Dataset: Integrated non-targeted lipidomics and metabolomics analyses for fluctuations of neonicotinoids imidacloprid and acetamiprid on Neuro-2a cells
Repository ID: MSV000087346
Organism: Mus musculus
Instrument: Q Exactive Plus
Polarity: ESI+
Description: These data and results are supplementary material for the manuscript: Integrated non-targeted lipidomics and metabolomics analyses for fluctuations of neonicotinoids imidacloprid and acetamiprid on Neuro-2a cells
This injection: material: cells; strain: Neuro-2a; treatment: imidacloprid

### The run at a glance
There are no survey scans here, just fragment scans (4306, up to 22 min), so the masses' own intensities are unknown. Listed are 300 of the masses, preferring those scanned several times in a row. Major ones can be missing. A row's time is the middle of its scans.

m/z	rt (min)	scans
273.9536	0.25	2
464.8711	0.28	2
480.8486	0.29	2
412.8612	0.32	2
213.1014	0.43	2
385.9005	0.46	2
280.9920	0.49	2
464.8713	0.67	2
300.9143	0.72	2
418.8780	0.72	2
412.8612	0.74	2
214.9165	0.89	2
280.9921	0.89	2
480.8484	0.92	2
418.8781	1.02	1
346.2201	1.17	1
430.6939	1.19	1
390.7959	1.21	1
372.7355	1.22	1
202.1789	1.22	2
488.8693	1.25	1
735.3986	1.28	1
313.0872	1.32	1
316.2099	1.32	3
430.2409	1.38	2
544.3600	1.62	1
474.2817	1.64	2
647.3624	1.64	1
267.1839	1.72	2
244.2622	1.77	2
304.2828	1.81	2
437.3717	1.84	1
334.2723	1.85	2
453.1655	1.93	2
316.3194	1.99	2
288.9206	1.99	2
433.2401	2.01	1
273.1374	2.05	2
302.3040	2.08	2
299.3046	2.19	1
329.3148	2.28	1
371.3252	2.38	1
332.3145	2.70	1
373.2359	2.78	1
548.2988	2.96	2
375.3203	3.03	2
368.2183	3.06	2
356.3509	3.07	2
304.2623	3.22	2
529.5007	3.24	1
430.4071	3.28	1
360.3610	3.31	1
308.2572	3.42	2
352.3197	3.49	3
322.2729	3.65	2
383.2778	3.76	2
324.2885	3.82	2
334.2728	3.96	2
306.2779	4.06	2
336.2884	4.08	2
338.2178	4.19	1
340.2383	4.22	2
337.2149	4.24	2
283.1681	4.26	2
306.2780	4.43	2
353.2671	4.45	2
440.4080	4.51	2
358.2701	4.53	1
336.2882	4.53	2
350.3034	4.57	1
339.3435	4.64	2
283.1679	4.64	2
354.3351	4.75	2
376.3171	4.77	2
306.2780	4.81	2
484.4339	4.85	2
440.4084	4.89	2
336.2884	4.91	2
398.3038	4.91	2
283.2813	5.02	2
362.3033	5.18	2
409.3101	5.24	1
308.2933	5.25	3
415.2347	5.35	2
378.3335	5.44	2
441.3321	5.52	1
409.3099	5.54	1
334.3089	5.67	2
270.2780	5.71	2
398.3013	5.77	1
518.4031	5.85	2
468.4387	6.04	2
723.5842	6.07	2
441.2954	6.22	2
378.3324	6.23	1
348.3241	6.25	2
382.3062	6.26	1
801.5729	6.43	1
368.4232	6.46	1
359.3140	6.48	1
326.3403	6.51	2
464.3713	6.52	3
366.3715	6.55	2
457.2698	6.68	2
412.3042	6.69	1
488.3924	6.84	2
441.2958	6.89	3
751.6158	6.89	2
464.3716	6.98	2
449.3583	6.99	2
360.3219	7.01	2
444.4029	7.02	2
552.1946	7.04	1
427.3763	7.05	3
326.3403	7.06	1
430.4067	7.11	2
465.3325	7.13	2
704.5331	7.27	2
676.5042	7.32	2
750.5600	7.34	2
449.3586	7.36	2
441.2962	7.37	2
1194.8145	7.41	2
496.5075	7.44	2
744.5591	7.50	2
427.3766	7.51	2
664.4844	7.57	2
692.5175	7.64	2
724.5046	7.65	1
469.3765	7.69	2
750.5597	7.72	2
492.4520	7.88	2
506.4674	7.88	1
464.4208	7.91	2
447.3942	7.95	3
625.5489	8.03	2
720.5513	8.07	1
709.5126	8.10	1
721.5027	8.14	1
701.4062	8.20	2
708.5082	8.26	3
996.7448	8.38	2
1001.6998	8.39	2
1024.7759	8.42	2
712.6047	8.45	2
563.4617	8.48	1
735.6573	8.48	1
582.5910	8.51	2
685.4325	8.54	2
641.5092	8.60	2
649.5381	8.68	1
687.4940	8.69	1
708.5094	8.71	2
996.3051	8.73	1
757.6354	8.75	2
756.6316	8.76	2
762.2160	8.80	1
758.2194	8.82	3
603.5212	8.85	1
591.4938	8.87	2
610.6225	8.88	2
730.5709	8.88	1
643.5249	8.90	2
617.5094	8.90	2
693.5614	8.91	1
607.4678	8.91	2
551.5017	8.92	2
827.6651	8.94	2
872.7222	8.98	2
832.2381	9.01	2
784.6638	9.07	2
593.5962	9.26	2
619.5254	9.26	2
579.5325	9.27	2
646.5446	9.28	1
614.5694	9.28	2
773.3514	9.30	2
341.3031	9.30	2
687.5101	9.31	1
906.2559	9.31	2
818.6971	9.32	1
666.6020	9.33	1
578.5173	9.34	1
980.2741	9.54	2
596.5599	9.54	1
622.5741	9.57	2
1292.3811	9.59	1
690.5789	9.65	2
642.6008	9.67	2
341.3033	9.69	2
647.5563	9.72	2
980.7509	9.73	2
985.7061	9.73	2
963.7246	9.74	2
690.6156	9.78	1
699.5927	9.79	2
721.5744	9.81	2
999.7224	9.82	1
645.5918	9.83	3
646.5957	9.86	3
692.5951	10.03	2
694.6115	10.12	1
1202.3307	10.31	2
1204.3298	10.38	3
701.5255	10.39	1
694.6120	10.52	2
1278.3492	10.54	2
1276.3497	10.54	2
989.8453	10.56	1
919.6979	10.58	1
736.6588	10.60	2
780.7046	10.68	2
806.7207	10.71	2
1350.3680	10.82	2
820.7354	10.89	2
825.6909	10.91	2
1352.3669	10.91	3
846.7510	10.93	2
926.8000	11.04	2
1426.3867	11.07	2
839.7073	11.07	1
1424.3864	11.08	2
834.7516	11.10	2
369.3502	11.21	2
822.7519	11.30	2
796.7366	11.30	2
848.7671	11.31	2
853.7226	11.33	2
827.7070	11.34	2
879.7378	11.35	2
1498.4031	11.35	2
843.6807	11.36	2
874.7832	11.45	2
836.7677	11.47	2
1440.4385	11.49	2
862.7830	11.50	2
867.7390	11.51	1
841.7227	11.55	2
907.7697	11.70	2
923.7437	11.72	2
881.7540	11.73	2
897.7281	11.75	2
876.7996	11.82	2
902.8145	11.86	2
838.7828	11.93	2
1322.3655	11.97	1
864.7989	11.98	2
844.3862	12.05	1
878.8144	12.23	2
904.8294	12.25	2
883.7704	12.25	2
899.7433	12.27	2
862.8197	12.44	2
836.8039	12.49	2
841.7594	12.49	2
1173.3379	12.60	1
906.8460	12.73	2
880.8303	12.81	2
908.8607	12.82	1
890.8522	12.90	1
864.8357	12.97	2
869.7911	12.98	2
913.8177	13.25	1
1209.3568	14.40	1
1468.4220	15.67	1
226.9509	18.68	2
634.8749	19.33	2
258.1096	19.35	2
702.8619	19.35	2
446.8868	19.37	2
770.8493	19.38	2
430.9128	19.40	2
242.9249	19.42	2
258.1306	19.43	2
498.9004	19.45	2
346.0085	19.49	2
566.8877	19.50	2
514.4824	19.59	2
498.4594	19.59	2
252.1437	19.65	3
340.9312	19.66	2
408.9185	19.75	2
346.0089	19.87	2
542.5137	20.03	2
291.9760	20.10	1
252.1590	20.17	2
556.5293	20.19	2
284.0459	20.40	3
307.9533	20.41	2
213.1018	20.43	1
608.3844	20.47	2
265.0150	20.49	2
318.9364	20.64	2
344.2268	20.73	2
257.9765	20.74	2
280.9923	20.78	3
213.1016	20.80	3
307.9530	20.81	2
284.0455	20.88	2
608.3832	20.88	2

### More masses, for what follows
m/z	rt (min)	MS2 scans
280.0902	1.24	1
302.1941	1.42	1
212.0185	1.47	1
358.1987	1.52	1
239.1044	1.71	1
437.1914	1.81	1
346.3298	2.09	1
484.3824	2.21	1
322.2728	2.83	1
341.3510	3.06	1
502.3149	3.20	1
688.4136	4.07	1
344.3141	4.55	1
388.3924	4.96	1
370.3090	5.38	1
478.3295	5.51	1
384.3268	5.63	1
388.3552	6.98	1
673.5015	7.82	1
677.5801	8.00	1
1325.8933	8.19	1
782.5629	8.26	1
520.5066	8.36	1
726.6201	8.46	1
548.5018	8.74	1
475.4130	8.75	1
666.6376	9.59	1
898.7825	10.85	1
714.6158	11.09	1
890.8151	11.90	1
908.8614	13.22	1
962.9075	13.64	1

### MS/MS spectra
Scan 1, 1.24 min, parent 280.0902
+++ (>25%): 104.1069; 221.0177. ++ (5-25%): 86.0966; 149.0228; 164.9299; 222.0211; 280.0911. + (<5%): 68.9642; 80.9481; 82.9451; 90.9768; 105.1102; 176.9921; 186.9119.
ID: Likely Glycero-3-phosphocholine, C[N+](C)(C)CCOP(=O)([O-])OCC(O)CO (C8H20NO6P, [M+Na]+). Class: Glycerophospholipids.
Assigned peaks: 86.0966 = C5H12N+ | 104.1069 = C5H14NO+ choline | 221.0177 = C5H11NaO6P+ (piece *CCOP(=O)([O-])OCC(O)CO) | 280.0911 = precursor
Chance of each structure for C8H20NO6P [M+Na]+: Glycero-3-phosphocholine, C[N+](C)(C)CCOP(=O)([O-])OCC(O)CO: 85% | beta-glycerylphosphocholine, C[N+](C)(C)CCOP(=O)([O-])OC(CO)CO: 3% | other: 12%

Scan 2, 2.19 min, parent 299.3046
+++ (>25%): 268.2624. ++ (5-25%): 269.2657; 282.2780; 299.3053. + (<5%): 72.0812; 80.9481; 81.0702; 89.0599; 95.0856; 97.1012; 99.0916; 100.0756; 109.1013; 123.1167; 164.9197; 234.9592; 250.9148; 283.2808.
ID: Tentatively N-[3-(methylamino)propyl]tetradecanamide, CCCCCCCCCCCCCC(=O)NCCCNC or a related isomer (C18H38N2O, [M+H]+).
Assigned peaks: 268.2624 = C17H34NO+ loss of CH5N | 282.2780 = C18H36NO+ loss of NH3 | 299.3053 = precursor

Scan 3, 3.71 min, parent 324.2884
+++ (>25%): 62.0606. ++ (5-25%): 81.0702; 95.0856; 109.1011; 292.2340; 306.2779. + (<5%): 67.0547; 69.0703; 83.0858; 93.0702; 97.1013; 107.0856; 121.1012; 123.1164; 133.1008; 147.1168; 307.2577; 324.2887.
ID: [M+H]+ of NAE 18:2, C20H37NO2.
Assigned peaks: 62.0606 = C2H8NO+ | 67.0547 = C5H7+ | 81.0702 = C6H9+ | 83.0858 = C6H11+ | 95.0856 = C7H11+ | 109.1011 = C8H13+ | 306.2779 = C20H36NO+ loss of H2O | 324.2887 = precursor

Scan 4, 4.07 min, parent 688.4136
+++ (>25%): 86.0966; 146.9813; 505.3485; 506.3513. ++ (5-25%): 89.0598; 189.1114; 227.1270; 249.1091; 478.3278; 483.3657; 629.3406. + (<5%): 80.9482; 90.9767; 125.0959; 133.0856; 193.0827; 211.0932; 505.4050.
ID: Likely the lipid PC 25:1;O2 (C33H64NO10P, [M+Na]+).
Assigned peaks: 86.0966 = C5H12N+ | 89.0598 = C4H9O2+ | 125.0959 = C8H13O+ | 146.9813 = C2H5NaO4P+ | 189.1114 = C9H17O4+ | 211.0932 = C9H16NaO4+ | 227.1270 = C12H19O4+ | 249.1091 = C12H18NaO4+ | 505.3485 = C28H50NaO6+ | 629.3406 = C30H55NaO10P+ loss of C3H9N

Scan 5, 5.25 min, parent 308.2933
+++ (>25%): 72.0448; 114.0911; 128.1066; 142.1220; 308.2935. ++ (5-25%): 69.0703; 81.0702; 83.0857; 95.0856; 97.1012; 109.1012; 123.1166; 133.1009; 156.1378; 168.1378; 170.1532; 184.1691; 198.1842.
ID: A weak lead: FA 18:2 amide of dimethylamine, C20H37NO, [M+H]+.
Assigned peaks: 69.0703 = C5H9+ | 72.0448 = C3H6NO+ | 81.0702 = C6H9+ | 83.0857 = C6H11+ | 95.0856 = C7H11+ | 97.1012 = C7H13+ | 109.1012 = C8H13+ | 114.0911 = C6H12NO+ | 128.1066 = C7H14NO+ | 133.1009 = C10H13+ | 142.1220 = C8H16NO+ | 156.1378 = C9H18NO+ | 168.1378 = C10H18NO+ | 170.1532 = C10H20NO+ | 184.1691 = C11H22NO+ | 198.1842 = C12H24NO+ | 308.2935 = precursor

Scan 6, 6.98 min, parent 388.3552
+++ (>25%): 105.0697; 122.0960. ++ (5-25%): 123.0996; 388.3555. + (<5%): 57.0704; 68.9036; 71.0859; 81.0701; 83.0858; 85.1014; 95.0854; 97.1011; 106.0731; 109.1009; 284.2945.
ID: C26H45NO, [M+H]+, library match (level 2). SMILES CCCCCCCCCCCCCCCCCC(=O)NCCc1ccccc1 Branching and double-bond position are not determined by this spectrum.
Assigned peaks: 57.0704 = C4H9+ | 71.0859 = C5H11+ | 85.1014 = C6H13+ | 95.0854 = C7H11+ | 105.0697 = C8H9+ | 109.1009 = C8H13+ | 122.0960 = C8H12N+ | 284.2945 = C18H38NO+ | 388.3555 = precursor

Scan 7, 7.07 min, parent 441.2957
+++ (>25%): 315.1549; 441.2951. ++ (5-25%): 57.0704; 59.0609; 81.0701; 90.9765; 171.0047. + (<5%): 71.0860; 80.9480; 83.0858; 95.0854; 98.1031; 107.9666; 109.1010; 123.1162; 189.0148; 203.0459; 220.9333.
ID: Likely Diisononyl phthalate, CC(C)CCCCCCOC(=O)c1ccccc1C(=O)OCCCCCCC(C)C or a close isomer (C26H42O4, [M+Na]+). Class: Benzene and substituted derivatives.
Assigned peaks: 57.0704 = C4H9+ | 71.0860 = C5H11+ | 81.0701 = C6H9+ | 83.0858 = C6H11+ | 95.0854 = C7H11+ | 109.1010 = C8H13+ | 189.0148 = C8H6NaO4+ | 315.1549 = C17H24NaO4+ | 441.2951 = precursor

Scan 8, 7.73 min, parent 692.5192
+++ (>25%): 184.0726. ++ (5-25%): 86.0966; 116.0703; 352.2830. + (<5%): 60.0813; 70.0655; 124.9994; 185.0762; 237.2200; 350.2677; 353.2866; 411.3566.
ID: Fragments are those of a phosphatidylcholine. Mass fits PC 29:0, C37H74NO8P, as [M+H]+.
Assigned peaks: 86.0966 = C5H12N+ | 116.0703 = C5H10NO2+ | 184.0726 = C5H15NO4P+ | 352.2830 = C21H38NO3+

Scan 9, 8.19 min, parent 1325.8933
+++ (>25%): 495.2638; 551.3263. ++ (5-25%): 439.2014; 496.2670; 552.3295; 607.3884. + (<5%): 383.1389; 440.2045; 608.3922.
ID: Likely Tris(2,4-di-tert-butylphenyl)phosphate, CC(C)(C)c1ccc(OP(=O)(Oc2ccc(C(C)(C)C)cc2C(C)(C)C)Oc2ccc(C(C)(C)C)cc2C(C)(C)C)c(C(C)(C)C)c1 (C42H63O4P, [2M+H]+). Class: Organic phosphoric acids and derivatives. This ion alone may not settle the call.

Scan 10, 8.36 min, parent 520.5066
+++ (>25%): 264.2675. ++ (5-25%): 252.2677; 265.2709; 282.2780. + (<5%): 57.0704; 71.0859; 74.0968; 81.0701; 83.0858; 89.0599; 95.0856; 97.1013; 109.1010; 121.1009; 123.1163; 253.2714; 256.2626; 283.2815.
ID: Level 3: Cer 18:1;O2/16:0 | C34H67NO3 | [M+H-H2O]+.
Assigned peaks: 252.2677 = C17H34N+ | 264.2675 = C18H34N+ | 282.2780 = C18H36NO+

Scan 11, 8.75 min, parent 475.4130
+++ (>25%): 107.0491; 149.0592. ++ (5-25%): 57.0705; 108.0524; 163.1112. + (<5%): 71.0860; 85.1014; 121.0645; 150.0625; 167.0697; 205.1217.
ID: Likely octadecyl 3-(3-tert-butyl-4-hydroxyphenyl)propanoate, CCCCCCCCCCCCCCCCCCOC(=O)CCc1ccc(O)c(C(C)(C)C)c1 or a close isomer (C31H54O3, [M+H]+). Class: Fatty Acyls.
Assigned peaks: 57.0705 = C4H9+ | 71.0860 = C5H11+ | 107.0491 = C7H7O+ | 149.0592 = C9H9O2+ | 163.1112 = C11H15O+

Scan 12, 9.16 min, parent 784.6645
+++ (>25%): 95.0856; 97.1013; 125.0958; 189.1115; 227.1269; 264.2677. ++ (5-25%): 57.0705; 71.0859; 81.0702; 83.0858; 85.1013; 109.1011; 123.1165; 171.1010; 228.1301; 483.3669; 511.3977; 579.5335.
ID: Fragments are those of a hexosylceramide. Mass fits HexCer 18:1;O2/22:0, C46H89NO8, as [M+H]+. Double-bond positions are not determined.
Assigned peaks: 57.0705 = C4H9+ | 71.0859 = C5H11+ | 81.0702 = C6H9+ | 83.0858 = C6H11+ | 85.1013 = C6H13+ | 95.0856 = C7H11+ | 97.1013 = C7H13+ | 109.1011 = C8H13+ | 125.0958 = C8H13O+ | 171.1010 = C9H15O3+ | 189.1115 = C9H17O4+ | 227.1269 = C12H19O4+ | 264.2677 = C18H34N+ | 483.3669 = C28H51O6+ | 511.3977 = C30H55O6+ | 579.5335 = C37H71O4+

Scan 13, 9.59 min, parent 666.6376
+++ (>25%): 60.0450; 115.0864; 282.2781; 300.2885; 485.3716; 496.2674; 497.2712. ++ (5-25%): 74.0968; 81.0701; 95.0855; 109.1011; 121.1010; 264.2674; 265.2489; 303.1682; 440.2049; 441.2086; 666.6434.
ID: Likely the lipid Cer 42:1;O3 (C42H83NO4, [M+H]+).
Assigned peaks: 60.0450 = C2H6NO+ | 74.0968 = C4H12N+ | 81.0701 = C6H9+ | 95.0855 = C7H11+ | 109.1011 = C8H13+ | 264.2674 = C18H34N+ | 282.2781 = C18H36NO+ | 300.2885 = C18H38NO2+ | 666.6434 = precursor

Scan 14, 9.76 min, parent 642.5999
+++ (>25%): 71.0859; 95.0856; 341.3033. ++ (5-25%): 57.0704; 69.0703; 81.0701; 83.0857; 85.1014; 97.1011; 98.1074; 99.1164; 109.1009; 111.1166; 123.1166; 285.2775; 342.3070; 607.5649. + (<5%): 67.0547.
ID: Level 3: DG 18:0_18:0 | C39H76O5 | [M+NH4]+. Branching and the place of the chain on the backbone are not determined.
Assigned peaks: 57.0704 = C4H9+ | 67.0547 = C5H7+ | 69.0703 = C5H9+ | 71.0859 = C5H11+ | 81.0701 = C6H9+ | 83.0857 = C6H11+ | 85.1014 = C6H13+ | 95.0856 = C7H11+ | 97.1011 = C7H13+ | 99.1164 = C7H15+ | 109.1009 = C8H13+ | 111.1166 = C8H15+ | 285.2775 = C18H37O2+ | 341.3033 = C21H41O3+ | 607.5649 = C39H75O4+ loss of H2O + NH3

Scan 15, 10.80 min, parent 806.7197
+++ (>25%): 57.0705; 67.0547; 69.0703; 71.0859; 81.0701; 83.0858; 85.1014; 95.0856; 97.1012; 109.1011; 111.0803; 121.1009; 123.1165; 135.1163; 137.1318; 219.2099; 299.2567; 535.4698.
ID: Level 3: TG 47:2 | C50H92O6 | [M+NH4]+. Only the total of carbons and double bonds is known.
Assigned peaks: 57.0705 = C4H9+ | 67.0547 = C5H7+ | 69.0703 = C5H9+ | 71.0859 = C5H11+ | 81.0701 = C6H9+ | 83.0858 = C6H11+ | 85.1014 = C6H13+ | 95.0856 = C7H11+ | 97.1012 = C7H13+ | 109.1011 = C8H13+ | 111.0803 = C7H11O+ | 135.1163 = C10H15+ | 137.1318 = C10H17+ | 219.2099 = C16H27+ | 299.2567 = C18H35O3+ | 535.4698 = C34H63O4+

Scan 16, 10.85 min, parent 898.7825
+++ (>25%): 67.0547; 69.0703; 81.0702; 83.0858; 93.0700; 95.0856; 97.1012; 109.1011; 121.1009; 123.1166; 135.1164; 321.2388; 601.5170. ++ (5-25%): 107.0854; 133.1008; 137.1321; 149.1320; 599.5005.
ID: Level 3: TG 54:5 | C57H100O6 | [M+NH4]+. Sum composition; the individual chains are not resolved.
Assigned peaks: 67.0547 = C5H7+ | 69.0703 = C5H9+ | 81.0702 = C6H9+ | 83.0858 = C6H11+ | 93.0700 = C7H9+ | 95.0856 = C7H11+ | 97.1012 = C7H13+ | 107.0854 = C8H11+ | 109.1011 = C8H13+ | 133.1008 = C10H13+ | 135.1164 = C10H15+ | 137.1321 = C10H17+ | 149.1320 = C11H17+ | 599.5005 = C39H67O4+ | 601.5170 = C39H69O4+

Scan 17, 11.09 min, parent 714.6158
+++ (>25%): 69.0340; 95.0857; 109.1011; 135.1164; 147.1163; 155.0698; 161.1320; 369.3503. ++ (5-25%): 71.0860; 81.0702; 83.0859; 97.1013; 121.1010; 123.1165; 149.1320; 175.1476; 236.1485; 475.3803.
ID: Lipid: CE 22:6 (C49H76O2, [M+NH4]+).
Assigned peaks: 69.0340 = C4H5O+ | 71.0860 = C5H11+ | 81.0702 = C6H9+ | 83.0859 = C6H11+ | 95.0857 = C7H11+ | 97.1013 = C7H13+ | 109.1011 = C8H13+ | 135.1164 = C10H15+ | 147.1163 = C11H15+ | 149.1320 = C11H17+ | 161.1320 = C12H17+ | 175.1476 = C13H19+ | 369.3503 = C27H45+ | 475.3803 = C33H49NO+•

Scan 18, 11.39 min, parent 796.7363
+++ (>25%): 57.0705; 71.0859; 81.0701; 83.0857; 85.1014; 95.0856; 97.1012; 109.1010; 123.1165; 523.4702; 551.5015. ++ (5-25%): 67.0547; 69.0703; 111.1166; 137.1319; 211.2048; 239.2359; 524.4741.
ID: Lipid: TG 46:0 (C49H94O6, [M+NH4]+).
Assigned peaks: 57.0705 = C4H9+ | 67.0547 = C5H7+ | 69.0703 = C5H9+ | 71.0859 = C5H11+ | 81.0701 = C6H9+ | 83.0857 = C6H11+ | 85.1014 = C6H13+ | 95.0856 = C7H11+ | 97.1012 = C7H13+ | 109.1010 = C8H13+ | 111.1166 = C8H15+ | 137.1319 = C10H17+ | 211.2048 = C14H27O+ | 239.2359 = C16H31O+ | 523.4702 = C33H63O4+ | 551.5015 = C35H67O4+

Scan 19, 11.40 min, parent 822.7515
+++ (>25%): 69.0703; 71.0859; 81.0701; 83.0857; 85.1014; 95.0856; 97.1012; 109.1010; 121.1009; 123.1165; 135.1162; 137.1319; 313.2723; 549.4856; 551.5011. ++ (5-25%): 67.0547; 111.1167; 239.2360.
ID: [M+NH4]+ of TG 48:1, C51H96O6 (rule-based lipid annotation).
Assigned peaks: 67.0547 = C5H7+ | 69.0703 = C5H9+ | 71.0859 = C5H11+ | 81.0701 = C6H9+ | 83.0857 = C6H11+ | 85.1014 = C6H13+ | 95.0856 = C7H11+ | 97.1012 = C7H13+ | 109.1010 = C8H13+ | 111.1167 = C8H15+ | 135.1162 = C10H15+ | 137.1319 = C10H17+ | 239.2360 = C16H31O+ | 313.2723 = C19H37O3+ | 549.4856 = C35H65O4+ | 551.5011 = C35H67O4+

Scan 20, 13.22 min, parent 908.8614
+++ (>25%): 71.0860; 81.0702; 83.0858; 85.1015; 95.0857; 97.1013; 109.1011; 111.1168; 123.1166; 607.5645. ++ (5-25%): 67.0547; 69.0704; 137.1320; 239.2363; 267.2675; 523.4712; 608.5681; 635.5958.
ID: Level 3: TG 54:0 | C57H110O6 | [M+NH4]+.
Assigned peaks: 67.0547 = C5H7+ | 69.0704 = C5H9+ | 71.0860 = C5H11+ | 81.0702 = C6H9+ | 83.0858 = C6H11+ | 85.1015 = C6H13+ | 95.0857 = C7H11+ | 97.1013 = C7H13+ | 109.1011 = C8H13+ | 111.1168 = C8H15+ | 137.1320 = C10H17+ | 239.2363 = C16H31O+ | 267.2675 = C18H35O+ | 523.4712 = C33H63O4+ | 607.5645 = C39H75O4+ | 635.5958 = C41H79O4+

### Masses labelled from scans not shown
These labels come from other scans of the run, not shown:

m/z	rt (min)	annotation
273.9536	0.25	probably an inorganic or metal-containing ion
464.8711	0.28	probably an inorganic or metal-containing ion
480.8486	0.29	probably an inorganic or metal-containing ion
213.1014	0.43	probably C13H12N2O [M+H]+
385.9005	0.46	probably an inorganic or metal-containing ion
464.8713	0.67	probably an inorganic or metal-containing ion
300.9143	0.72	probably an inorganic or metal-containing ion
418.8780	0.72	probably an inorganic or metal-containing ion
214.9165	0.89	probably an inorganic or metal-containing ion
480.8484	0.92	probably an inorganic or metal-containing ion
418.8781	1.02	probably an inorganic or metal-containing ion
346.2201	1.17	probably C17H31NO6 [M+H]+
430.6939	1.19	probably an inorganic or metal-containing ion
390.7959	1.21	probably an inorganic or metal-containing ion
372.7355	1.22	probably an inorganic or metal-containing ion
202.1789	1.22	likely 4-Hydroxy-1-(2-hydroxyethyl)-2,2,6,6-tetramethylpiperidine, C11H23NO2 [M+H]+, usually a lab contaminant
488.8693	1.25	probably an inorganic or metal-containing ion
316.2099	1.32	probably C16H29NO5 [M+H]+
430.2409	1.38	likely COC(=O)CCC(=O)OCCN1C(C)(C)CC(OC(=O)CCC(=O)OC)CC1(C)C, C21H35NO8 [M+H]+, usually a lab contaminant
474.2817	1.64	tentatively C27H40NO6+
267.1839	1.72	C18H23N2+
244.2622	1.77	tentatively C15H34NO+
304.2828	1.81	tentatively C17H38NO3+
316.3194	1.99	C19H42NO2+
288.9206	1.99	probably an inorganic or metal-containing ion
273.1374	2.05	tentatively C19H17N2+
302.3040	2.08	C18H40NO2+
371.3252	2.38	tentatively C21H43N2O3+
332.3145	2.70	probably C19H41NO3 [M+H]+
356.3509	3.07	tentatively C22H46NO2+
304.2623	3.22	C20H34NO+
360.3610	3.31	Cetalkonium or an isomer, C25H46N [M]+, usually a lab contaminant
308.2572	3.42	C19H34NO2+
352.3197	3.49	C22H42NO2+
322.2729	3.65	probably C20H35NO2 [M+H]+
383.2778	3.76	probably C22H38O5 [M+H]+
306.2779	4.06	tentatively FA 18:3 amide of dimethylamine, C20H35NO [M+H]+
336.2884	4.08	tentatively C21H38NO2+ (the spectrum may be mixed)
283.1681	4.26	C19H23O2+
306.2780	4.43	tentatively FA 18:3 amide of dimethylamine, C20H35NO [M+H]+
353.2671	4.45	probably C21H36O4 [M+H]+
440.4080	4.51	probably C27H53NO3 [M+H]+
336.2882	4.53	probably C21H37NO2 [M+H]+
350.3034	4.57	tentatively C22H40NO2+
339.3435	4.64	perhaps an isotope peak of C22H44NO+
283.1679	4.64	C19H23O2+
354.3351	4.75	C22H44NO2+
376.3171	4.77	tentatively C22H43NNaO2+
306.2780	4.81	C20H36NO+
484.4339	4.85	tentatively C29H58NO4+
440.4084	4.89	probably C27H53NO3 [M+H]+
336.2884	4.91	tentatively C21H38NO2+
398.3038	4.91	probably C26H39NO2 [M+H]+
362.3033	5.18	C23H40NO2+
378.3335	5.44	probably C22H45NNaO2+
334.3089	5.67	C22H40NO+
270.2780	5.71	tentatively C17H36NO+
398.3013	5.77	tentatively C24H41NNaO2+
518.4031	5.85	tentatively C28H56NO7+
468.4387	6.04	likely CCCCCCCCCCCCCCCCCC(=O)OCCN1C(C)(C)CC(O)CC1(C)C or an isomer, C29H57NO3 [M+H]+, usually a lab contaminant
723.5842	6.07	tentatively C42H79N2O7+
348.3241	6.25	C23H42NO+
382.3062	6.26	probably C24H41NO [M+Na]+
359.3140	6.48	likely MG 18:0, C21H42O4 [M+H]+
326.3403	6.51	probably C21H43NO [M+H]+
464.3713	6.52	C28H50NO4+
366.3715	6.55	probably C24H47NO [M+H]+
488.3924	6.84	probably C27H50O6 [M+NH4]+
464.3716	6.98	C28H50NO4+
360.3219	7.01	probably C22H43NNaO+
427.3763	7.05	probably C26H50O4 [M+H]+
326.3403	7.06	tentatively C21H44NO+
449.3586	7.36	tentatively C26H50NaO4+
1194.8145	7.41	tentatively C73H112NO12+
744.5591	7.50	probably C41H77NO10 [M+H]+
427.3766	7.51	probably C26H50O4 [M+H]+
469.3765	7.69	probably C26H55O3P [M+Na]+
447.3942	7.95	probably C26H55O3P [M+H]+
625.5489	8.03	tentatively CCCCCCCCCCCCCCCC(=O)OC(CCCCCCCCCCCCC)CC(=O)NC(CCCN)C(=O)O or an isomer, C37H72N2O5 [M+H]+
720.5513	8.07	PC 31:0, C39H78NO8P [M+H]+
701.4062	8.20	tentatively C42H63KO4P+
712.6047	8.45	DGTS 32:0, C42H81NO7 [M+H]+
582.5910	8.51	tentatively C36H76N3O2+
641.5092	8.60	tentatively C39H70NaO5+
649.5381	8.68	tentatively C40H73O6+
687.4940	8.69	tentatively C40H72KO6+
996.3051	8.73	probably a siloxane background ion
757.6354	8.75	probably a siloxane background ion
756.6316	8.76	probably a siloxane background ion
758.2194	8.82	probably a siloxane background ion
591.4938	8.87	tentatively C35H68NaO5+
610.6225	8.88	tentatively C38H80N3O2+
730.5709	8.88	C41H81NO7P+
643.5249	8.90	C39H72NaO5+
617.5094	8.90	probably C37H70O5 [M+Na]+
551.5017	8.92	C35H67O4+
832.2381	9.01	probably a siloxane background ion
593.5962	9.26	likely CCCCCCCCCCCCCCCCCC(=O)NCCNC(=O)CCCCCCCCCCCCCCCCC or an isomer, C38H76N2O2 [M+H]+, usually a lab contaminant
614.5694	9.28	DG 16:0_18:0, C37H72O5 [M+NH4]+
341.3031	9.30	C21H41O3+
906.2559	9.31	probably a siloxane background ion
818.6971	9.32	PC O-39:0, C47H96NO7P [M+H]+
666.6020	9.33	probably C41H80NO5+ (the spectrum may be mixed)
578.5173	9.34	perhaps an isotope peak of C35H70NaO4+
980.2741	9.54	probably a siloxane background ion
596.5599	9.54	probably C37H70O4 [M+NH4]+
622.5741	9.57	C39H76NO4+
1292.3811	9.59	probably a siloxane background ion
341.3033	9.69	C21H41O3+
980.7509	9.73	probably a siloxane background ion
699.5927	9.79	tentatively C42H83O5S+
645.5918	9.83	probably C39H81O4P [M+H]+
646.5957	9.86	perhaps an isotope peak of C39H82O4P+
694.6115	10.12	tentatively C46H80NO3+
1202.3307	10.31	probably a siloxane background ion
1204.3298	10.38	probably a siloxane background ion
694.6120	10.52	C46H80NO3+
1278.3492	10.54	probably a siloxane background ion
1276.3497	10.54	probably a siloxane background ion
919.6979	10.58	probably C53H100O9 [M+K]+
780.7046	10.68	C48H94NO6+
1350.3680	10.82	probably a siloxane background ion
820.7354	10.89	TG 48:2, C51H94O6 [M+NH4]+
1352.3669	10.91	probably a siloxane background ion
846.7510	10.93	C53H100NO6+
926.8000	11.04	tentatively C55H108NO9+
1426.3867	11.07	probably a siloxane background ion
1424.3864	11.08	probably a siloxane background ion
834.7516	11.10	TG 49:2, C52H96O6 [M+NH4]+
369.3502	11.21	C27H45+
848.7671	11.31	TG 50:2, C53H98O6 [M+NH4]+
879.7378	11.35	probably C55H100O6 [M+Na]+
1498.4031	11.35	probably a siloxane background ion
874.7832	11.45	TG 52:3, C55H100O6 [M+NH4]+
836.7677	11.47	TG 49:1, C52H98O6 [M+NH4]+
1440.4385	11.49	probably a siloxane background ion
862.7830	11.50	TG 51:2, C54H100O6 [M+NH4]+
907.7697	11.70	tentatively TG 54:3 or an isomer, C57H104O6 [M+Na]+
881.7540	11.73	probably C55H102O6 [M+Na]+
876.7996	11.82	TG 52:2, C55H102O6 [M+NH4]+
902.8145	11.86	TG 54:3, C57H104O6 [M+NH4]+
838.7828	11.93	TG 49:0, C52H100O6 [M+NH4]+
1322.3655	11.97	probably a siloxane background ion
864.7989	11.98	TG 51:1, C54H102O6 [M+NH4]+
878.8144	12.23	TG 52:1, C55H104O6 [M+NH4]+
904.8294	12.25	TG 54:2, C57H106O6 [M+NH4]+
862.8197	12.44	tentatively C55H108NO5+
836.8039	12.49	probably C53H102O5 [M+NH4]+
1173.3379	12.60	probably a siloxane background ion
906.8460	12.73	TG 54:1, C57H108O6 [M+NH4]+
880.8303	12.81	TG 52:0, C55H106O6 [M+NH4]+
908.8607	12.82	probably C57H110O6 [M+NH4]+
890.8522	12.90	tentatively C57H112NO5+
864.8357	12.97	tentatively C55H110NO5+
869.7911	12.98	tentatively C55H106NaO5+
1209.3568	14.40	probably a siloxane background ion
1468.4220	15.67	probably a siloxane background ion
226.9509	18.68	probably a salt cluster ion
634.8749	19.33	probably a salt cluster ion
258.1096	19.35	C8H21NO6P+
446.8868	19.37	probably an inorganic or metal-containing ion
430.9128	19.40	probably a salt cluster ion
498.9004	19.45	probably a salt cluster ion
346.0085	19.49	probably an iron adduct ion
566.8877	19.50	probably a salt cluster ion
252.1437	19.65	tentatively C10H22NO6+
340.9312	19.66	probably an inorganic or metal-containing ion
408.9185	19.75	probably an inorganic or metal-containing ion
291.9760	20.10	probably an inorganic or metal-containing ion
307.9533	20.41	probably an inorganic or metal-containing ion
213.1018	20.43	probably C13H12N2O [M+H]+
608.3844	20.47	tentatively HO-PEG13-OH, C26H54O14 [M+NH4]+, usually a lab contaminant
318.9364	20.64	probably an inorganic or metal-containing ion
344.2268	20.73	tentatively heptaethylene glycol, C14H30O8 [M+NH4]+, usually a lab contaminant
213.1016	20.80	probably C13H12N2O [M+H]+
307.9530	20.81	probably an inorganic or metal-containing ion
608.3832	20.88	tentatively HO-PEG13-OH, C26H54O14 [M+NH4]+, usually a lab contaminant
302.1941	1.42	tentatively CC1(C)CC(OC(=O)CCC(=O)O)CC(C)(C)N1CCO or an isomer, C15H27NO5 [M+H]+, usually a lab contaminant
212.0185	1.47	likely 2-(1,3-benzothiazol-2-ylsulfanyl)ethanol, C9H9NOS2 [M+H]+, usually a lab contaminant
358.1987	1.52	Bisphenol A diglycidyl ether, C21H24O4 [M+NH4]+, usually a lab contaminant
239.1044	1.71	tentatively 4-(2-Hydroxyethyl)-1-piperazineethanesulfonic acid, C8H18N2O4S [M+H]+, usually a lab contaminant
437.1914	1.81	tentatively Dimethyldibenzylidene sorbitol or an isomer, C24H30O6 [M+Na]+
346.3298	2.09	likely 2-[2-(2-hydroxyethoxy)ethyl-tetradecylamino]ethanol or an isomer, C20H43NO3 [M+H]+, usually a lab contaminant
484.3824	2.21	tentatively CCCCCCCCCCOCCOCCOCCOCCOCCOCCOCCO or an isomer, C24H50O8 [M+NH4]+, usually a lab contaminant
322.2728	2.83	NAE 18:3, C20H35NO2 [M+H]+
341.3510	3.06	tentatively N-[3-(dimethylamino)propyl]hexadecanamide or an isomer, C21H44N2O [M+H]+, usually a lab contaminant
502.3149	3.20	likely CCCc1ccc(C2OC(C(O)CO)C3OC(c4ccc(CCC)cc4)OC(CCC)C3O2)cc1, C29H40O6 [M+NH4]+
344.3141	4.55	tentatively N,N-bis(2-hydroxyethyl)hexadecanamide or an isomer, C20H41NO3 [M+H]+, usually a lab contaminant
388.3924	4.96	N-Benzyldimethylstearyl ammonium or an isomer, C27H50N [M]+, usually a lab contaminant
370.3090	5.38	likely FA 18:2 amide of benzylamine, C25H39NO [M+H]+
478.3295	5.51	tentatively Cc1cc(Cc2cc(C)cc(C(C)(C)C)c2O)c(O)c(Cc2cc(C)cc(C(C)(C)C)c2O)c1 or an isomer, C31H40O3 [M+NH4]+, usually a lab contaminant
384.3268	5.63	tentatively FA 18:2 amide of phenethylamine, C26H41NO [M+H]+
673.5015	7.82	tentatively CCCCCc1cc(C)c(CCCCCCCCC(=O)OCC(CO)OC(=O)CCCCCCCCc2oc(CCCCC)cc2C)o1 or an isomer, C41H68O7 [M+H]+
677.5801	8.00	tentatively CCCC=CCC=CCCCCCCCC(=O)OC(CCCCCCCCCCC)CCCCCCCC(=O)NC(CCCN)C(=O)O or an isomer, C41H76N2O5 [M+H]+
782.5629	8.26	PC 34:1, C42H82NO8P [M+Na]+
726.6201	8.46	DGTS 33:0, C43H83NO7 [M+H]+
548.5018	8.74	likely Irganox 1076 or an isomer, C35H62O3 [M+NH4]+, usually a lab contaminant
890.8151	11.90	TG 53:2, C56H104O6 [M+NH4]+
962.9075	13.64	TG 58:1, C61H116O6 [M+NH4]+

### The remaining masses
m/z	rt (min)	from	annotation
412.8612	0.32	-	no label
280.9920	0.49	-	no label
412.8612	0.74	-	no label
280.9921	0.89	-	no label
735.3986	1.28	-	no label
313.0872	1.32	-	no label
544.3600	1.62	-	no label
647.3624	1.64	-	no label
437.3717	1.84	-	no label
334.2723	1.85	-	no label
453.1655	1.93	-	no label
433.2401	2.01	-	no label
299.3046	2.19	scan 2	tentatively N-[3-(methylamino)propyl]tetradecanamide or an isomer, C18H38N2O [M+H]+, usually a lab contaminant
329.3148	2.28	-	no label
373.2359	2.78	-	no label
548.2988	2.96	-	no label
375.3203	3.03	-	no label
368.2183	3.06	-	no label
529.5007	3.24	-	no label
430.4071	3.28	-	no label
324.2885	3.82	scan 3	NAE 18:2, C20H37NO2 [M+H]+
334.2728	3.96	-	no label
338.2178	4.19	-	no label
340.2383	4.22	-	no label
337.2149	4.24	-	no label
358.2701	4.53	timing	probably [M+Na]+ of the molecule that gives 336.2882 (C21H37NO2)
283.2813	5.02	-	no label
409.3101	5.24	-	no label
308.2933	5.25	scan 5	tentatively FA 18:2 amide of dimethylamine, C20H37NO [M+H]+
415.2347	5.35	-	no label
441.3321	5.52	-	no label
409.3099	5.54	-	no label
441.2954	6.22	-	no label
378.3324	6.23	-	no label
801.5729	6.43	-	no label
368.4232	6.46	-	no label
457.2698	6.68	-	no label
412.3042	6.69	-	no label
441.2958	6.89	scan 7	likely Diisononyl phthalate or an isomer, C26H42O4 [M+Na]+, usually a lab contaminant
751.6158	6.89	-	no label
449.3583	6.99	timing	probably [M+Na]+ of the molecule that gives 427.3763 (C26H50O4)
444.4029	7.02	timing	probably [M+NH4]+ of the molecule that gives 427.3763 (C26H50O4)
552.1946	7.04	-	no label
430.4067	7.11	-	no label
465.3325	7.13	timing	probably [M+K]+ of the molecule that gives 427.3763 (C26H50O4)
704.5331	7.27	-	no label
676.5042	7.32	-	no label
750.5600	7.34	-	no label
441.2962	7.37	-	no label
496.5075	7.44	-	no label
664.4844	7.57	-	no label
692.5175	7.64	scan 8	PC 29:0, C37H74NO8P [M+H]+
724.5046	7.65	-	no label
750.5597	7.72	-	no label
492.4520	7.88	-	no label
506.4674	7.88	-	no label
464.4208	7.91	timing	probably [M+NH4]+ of the molecule that gives 447.3942 (C26H55O3P)
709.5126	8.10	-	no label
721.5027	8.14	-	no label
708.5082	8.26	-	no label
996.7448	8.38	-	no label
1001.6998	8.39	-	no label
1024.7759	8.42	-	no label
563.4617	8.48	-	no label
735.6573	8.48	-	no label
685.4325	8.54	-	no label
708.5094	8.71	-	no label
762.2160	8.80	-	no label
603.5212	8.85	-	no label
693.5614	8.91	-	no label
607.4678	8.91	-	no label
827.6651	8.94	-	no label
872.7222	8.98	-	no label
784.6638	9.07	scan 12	HexCer 18:1;O2/22:0, C46H89NO8 [M+H]+
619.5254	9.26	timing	probably [M+Na]+ of the molecule that gives 614.5694 (DG 16:0_18:0)
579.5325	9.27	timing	probably [M+H-H2O]+ of the molecule that gives 614.5694 (DG 16:0_18:0)
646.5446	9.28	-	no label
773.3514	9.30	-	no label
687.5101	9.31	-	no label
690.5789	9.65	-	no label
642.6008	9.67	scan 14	DG 18:0_18:0, C39H76O5 [M+NH4]+
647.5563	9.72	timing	probably [M+Na]+ of the molecule that gives 642.6008 (DG 18:0_18:0)
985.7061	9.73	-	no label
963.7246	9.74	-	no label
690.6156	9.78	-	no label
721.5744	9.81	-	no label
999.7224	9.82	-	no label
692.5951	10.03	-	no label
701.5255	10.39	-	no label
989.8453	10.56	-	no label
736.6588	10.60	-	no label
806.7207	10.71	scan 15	TG 47:2, C50H92O6 [M+NH4]+
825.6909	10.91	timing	probably [M+Na]+ of the molecule that gives 820.7354 (TG 48:2)
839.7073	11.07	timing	probably [M+Na]+ of the molecule that gives 834.7516 (TG 49:2)
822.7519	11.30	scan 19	TG 48:1, C51H96O6 [M+NH4]+
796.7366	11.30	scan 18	TG 46:0, C49H94O6 [M+NH4]+
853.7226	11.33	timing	probably [M+Na]+ of the molecule that gives 848.7671 (TG 50:2)
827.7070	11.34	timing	probably [M+Na]+ of the molecule that gives 822.7519 (TG 48:1)
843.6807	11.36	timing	probably [M+K]+ of the molecule that gives 822.7519 (TG 48:1)
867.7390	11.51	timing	probably [M+Na]+ of the molecule that gives 862.7830 (TG 51:2)
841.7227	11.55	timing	probably [M+Na]+ of the molecule that gives 836.7677 (TG 49:1)
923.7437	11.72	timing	probably [M+K]+ of the molecule that gives 907.7697 (tentatively TG 54:3 or an isomer)
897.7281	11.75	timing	probably [M+K]+ of the molecule that gives 876.7996 (TG 52:2)
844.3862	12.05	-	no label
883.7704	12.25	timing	probably [M+Na]+ of the molecule that gives 878.8144 (TG 52:1)
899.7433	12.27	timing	probably [M+K]+ of the molecule that gives 878.8144 (TG 52:1)
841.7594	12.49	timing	probably [M+Na]+ of the molecule that gives 836.8039 (C53H102O5)
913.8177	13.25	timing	probably [M+Na]+ of the molecule that gives 908.8614 (TG 54:0)
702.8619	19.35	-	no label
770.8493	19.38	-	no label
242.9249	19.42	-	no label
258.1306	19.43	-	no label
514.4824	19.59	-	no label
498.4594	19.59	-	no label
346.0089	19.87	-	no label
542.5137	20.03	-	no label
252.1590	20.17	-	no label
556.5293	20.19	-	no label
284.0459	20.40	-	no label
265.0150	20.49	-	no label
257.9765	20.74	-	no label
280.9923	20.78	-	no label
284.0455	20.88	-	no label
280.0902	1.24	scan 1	likely Glycero-3-phosphocholine, C8H20NO6P [M+Na]+
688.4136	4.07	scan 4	likely PC 25:1;O2, C33H64NO10P [M+Na]+
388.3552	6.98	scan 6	putatively CCCCCCCCCCCCCCCCCC(=O)NCCc1ccccc1 or an isomer, C26H45NO [M+H]+
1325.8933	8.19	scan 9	likely Tris(2,4-di-tert-butylphenyl)phosphate, C42H63O4P [2M+H]+, usually a lab contaminant
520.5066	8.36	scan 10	Cer 18:1;O2/16:0, C34H67NO3 [M+H-H2O]+
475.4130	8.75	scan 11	likely octadecyl 3-(3-tert-butyl-4-hydroxyphenyl)propanoate or an isomer, C31H54O3 [M+H]+, usually a lab contaminant
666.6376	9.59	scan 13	likely Cer 42:1;O3, C42H83NO4 [M+H]+
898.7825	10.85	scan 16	TG 54:5, C57H100O6 [M+NH4]+
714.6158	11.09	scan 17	CE 22:6, C49H76O2 [M+NH4]+
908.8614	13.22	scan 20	TG 54:0, C57H110O6 [M+NH4]+

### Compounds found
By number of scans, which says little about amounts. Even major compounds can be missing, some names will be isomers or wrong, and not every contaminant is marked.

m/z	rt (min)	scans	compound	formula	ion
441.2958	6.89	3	likely Diisononyl phthalate or an isomer, usually a lab contaminant	C26H42O4	[M+Na]+
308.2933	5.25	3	tentatively FA 18:2 amide of dimethylamine	C20H37NO	[M+H]+
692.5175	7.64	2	PC 29:0	C37H74NO8P	[M+H]+
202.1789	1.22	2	likely 4-Hydroxy-1-(2-hydroxyethyl)-2,2,6,6-tetramethylpiperidine, usually a lab contaminant	C11H23NO2	[M+H]+
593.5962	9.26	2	likely CCCCCCCCCCCCCCCCCC(=O)NCCNC(=O)CCCCCCCCCCCCCCCCC or an isomer, usually a lab contaminant	C38H76N2O2	[M+H]+
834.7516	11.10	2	TG 49:2	C52H96O6	[M+NH4]+
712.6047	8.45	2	DGTS 32:0	C42H81NO7	[M+H]+
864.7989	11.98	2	TG 51:1	C54H102O6	[M+NH4]+
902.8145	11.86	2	TG 54:3	C57H104O6	[M+NH4]+
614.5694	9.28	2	DG 16:0_18:0	C37H72O5	[M+NH4]+
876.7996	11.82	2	TG 52:2	C55H102O6	[M+NH4]+
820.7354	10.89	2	TG 48:2	C51H94O6	[M+NH4]+
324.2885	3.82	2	NAE 18:2	C20H37NO2	[M+H]+
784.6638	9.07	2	HexCer 18:1;O2/22:0	C46H89NO8	[M+H]+
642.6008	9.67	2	DG 18:0_18:0	C39H76O5	[M+NH4]+
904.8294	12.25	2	TG 54:2	C57H106O6	[M+NH4]+
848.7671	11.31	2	TG 50:2	C53H98O6	[M+NH4]+
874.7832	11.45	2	TG 52:3	C55H100O6	[M+NH4]+
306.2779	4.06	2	tentatively FA 18:3 amide of dimethylamine	C20H35NO	[M+H]+
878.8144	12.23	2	TG 52:1	C55H104O6	[M+NH4]+
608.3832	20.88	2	tentatively HO-PEG13-OH, usually a lab contaminant	C26H54O14	[M+NH4]+
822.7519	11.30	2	TG 48:1	C51H96O6	[M+NH4]+
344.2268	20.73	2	tentatively heptaethylene glycol, usually a lab contaminant	C14H30O8	[M+NH4]+
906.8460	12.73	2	TG 54:1	C57H108O6	[M+NH4]+
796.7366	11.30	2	TG 46:0	C49H94O6	[M+NH4]+
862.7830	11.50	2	TG 51:2	C54H100O6	[M+NH4]+
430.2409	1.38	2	likely COC(=O)CCC(=O)OCCN1C(C)(C)CC(OC(=O)CCC(=O)OC)CC1(C)C, usually a lab contaminant	C21H35NO8	[M+H]+
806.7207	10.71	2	TG 47:2	C50H92O6	[M+NH4]+
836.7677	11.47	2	TG 49:1	C52H98O6	[M+NH4]+
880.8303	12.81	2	TG 52:0	C55H106O6	[M+NH4]+
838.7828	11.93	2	TG 49:0	C52H100O6	[M+NH4]+
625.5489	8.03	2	tentatively CCCCCCCCCCCCCCCC(=O)OC(CCCCCCCCCCCCC)CC(=O)NC(CCCN)C(=O)O or an isomer	C37H72N2O5	[M+H]+
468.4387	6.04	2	likely CCCCCCCCCCCCCCCCCC(=O)OCCN1C(C)(C)CC(O)CC1(C)C or an isomer, usually a lab contaminant	C29H57NO3	[M+H]+
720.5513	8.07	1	PC 31:0	C39H78NO8P	[M+H]+
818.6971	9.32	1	PC O-39:0	C47H96NO7P	[M+H]+
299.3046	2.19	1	tentatively N-[3-(methylamino)propyl]tetradecanamide or an isomer, usually a lab contaminant	C18H38N2O	[M+H]+
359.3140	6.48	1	likely MG 18:0	C21H42O4	[M+H]+
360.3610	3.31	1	Cetalkonium or an isomer, usually a lab contaminant	C25H46N	[M]+
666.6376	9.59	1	likely Cer 42:1;O3	C42H83NO4	[M+H]+
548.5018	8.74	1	likely Irganox 1076 or an isomer, usually a lab contaminant	C35H62O3	[M+NH4]+
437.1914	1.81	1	tentatively Dimethyldibenzylidene sorbitol or an isomer	C24H30O6	[M+Na]+
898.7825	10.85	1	TG 54:5	C57H100O6	[M+NH4]+
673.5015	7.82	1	tentatively CCCCCc1cc(C)c(CCCCCCCCC(=O)OCC(CO)OC(=O)CCCCCCCCc2oc(CCCCC)cc2C)o1 or an isomer	C41H68O7	[M+H]+
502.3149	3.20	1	likely CCCc1ccc(C2OC(C(O)CO)C3OC(c4ccc(CCC)cc4)OC(CCC)C3O2)cc1	C29H40O6	[M+NH4]+
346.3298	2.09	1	likely 2-[2-(2-hydroxyethoxy)ethyl-tetradecylamino]ethanol or an isomer, usually a lab contaminant	C20H43NO3	[M+H]+
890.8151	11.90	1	TG 53:2	C56H104O6	[M+NH4]+
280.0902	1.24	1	likely Glycero-3-phosphocholine	C8H20NO6P	[M+Na]+
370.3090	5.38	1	likely FA 18:2 amide of benzylamine	C25H39NO	[M+H]+
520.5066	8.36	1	Cer 18:1;O2/16:0	C34H67NO3	[M+H-H2O]+
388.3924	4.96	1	N-Benzyldimethylstearyl ammonium or an isomer, usually a lab contaminant	C27H50N	[M]+
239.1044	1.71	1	tentatively 4-(2-Hydroxyethyl)-1-piperazineethanesulfonic acid, usually a lab contaminant	C8H18N2O4S	[M+H]+
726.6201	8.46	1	DGTS 33:0	C43H83NO7	[M+H]+
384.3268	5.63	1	tentatively FA 18:2 amide of phenethylamine	C26H41NO	[M+H]+
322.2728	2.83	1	NAE 18:3	C20H35NO2	[M+H]+
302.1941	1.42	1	tentatively CC1(C)CC(OC(=O)CCC(=O)O)CC(C)(C)N1CCO or an isomer, usually a lab contaminant	C15H27NO5	[M+H]+
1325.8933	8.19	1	likely Tris(2,4-di-tert-butylphenyl)phosphate, usually a lab contaminant	C42H63O4P	[2M+H]+
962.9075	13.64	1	TG 58:1	C61H116O6	[M+NH4]+
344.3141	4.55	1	tentatively N,N-bis(2-hydroxyethyl)hexadecanamide or an isomer, usually a lab contaminant	C20H41NO3	[M+H]+
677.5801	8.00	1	tentatively CCCC=CCC=CCCCCCCCC(=O)OC(CCCCCCCCCCC)CCCCCCCC(=O)NC(CCCN)C(=O)O or an isomer	C41H76N2O5	[M+H]+
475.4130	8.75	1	likely octadecyl 3-(3-tert-butyl-4-hydroxyphenyl)propanoate or an isomer, usually a lab contaminant	C31H54O3	[M+H]+
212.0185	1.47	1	likely 2-(1,3-benzothiazol-2-ylsulfanyl)ethanol, usually a lab contaminant	C9H9NOS2	[M+H]+
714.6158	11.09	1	CE 22:6	C49H76O2	[M+NH4]+
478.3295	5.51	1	tentatively Cc1cc(Cc2cc(C)cc(C(C)(C)C)c2O)c(O)c(Cc2cc(C)cc(C(C)(C)C)c2O)c1 or an isomer, usually a lab contaminant	C31H40O3	[M+NH4]+
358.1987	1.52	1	Bisphenol A diglycidyl ether, usually a lab contaminant	C21H24O4	[M+NH4]+
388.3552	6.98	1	putatively CCCCCCCCCCCCCCCCCC(=O)NCCc1ccccc1 or an isomer	C26H45NO	[M+H]+
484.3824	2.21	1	tentatively CCCCCCCCCCOCCOCCOCCOCCOCCOCCOCCO or an isomer, usually a lab contaminant	C24H50O8	[M+NH4]+
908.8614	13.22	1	TG 54:0	C57H110O6	[M+NH4]+
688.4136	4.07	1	likely PC 25:1;O2	C33H64NO10P	[M+Na]+
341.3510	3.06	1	tentatively N-[3-(dimethylamino)propyl]hexadecanamide or an isomer, usually a lab contaminant	C21H44N2O	[M+H]+
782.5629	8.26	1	PC 34:1	C42H82NO8P	[M+Na]+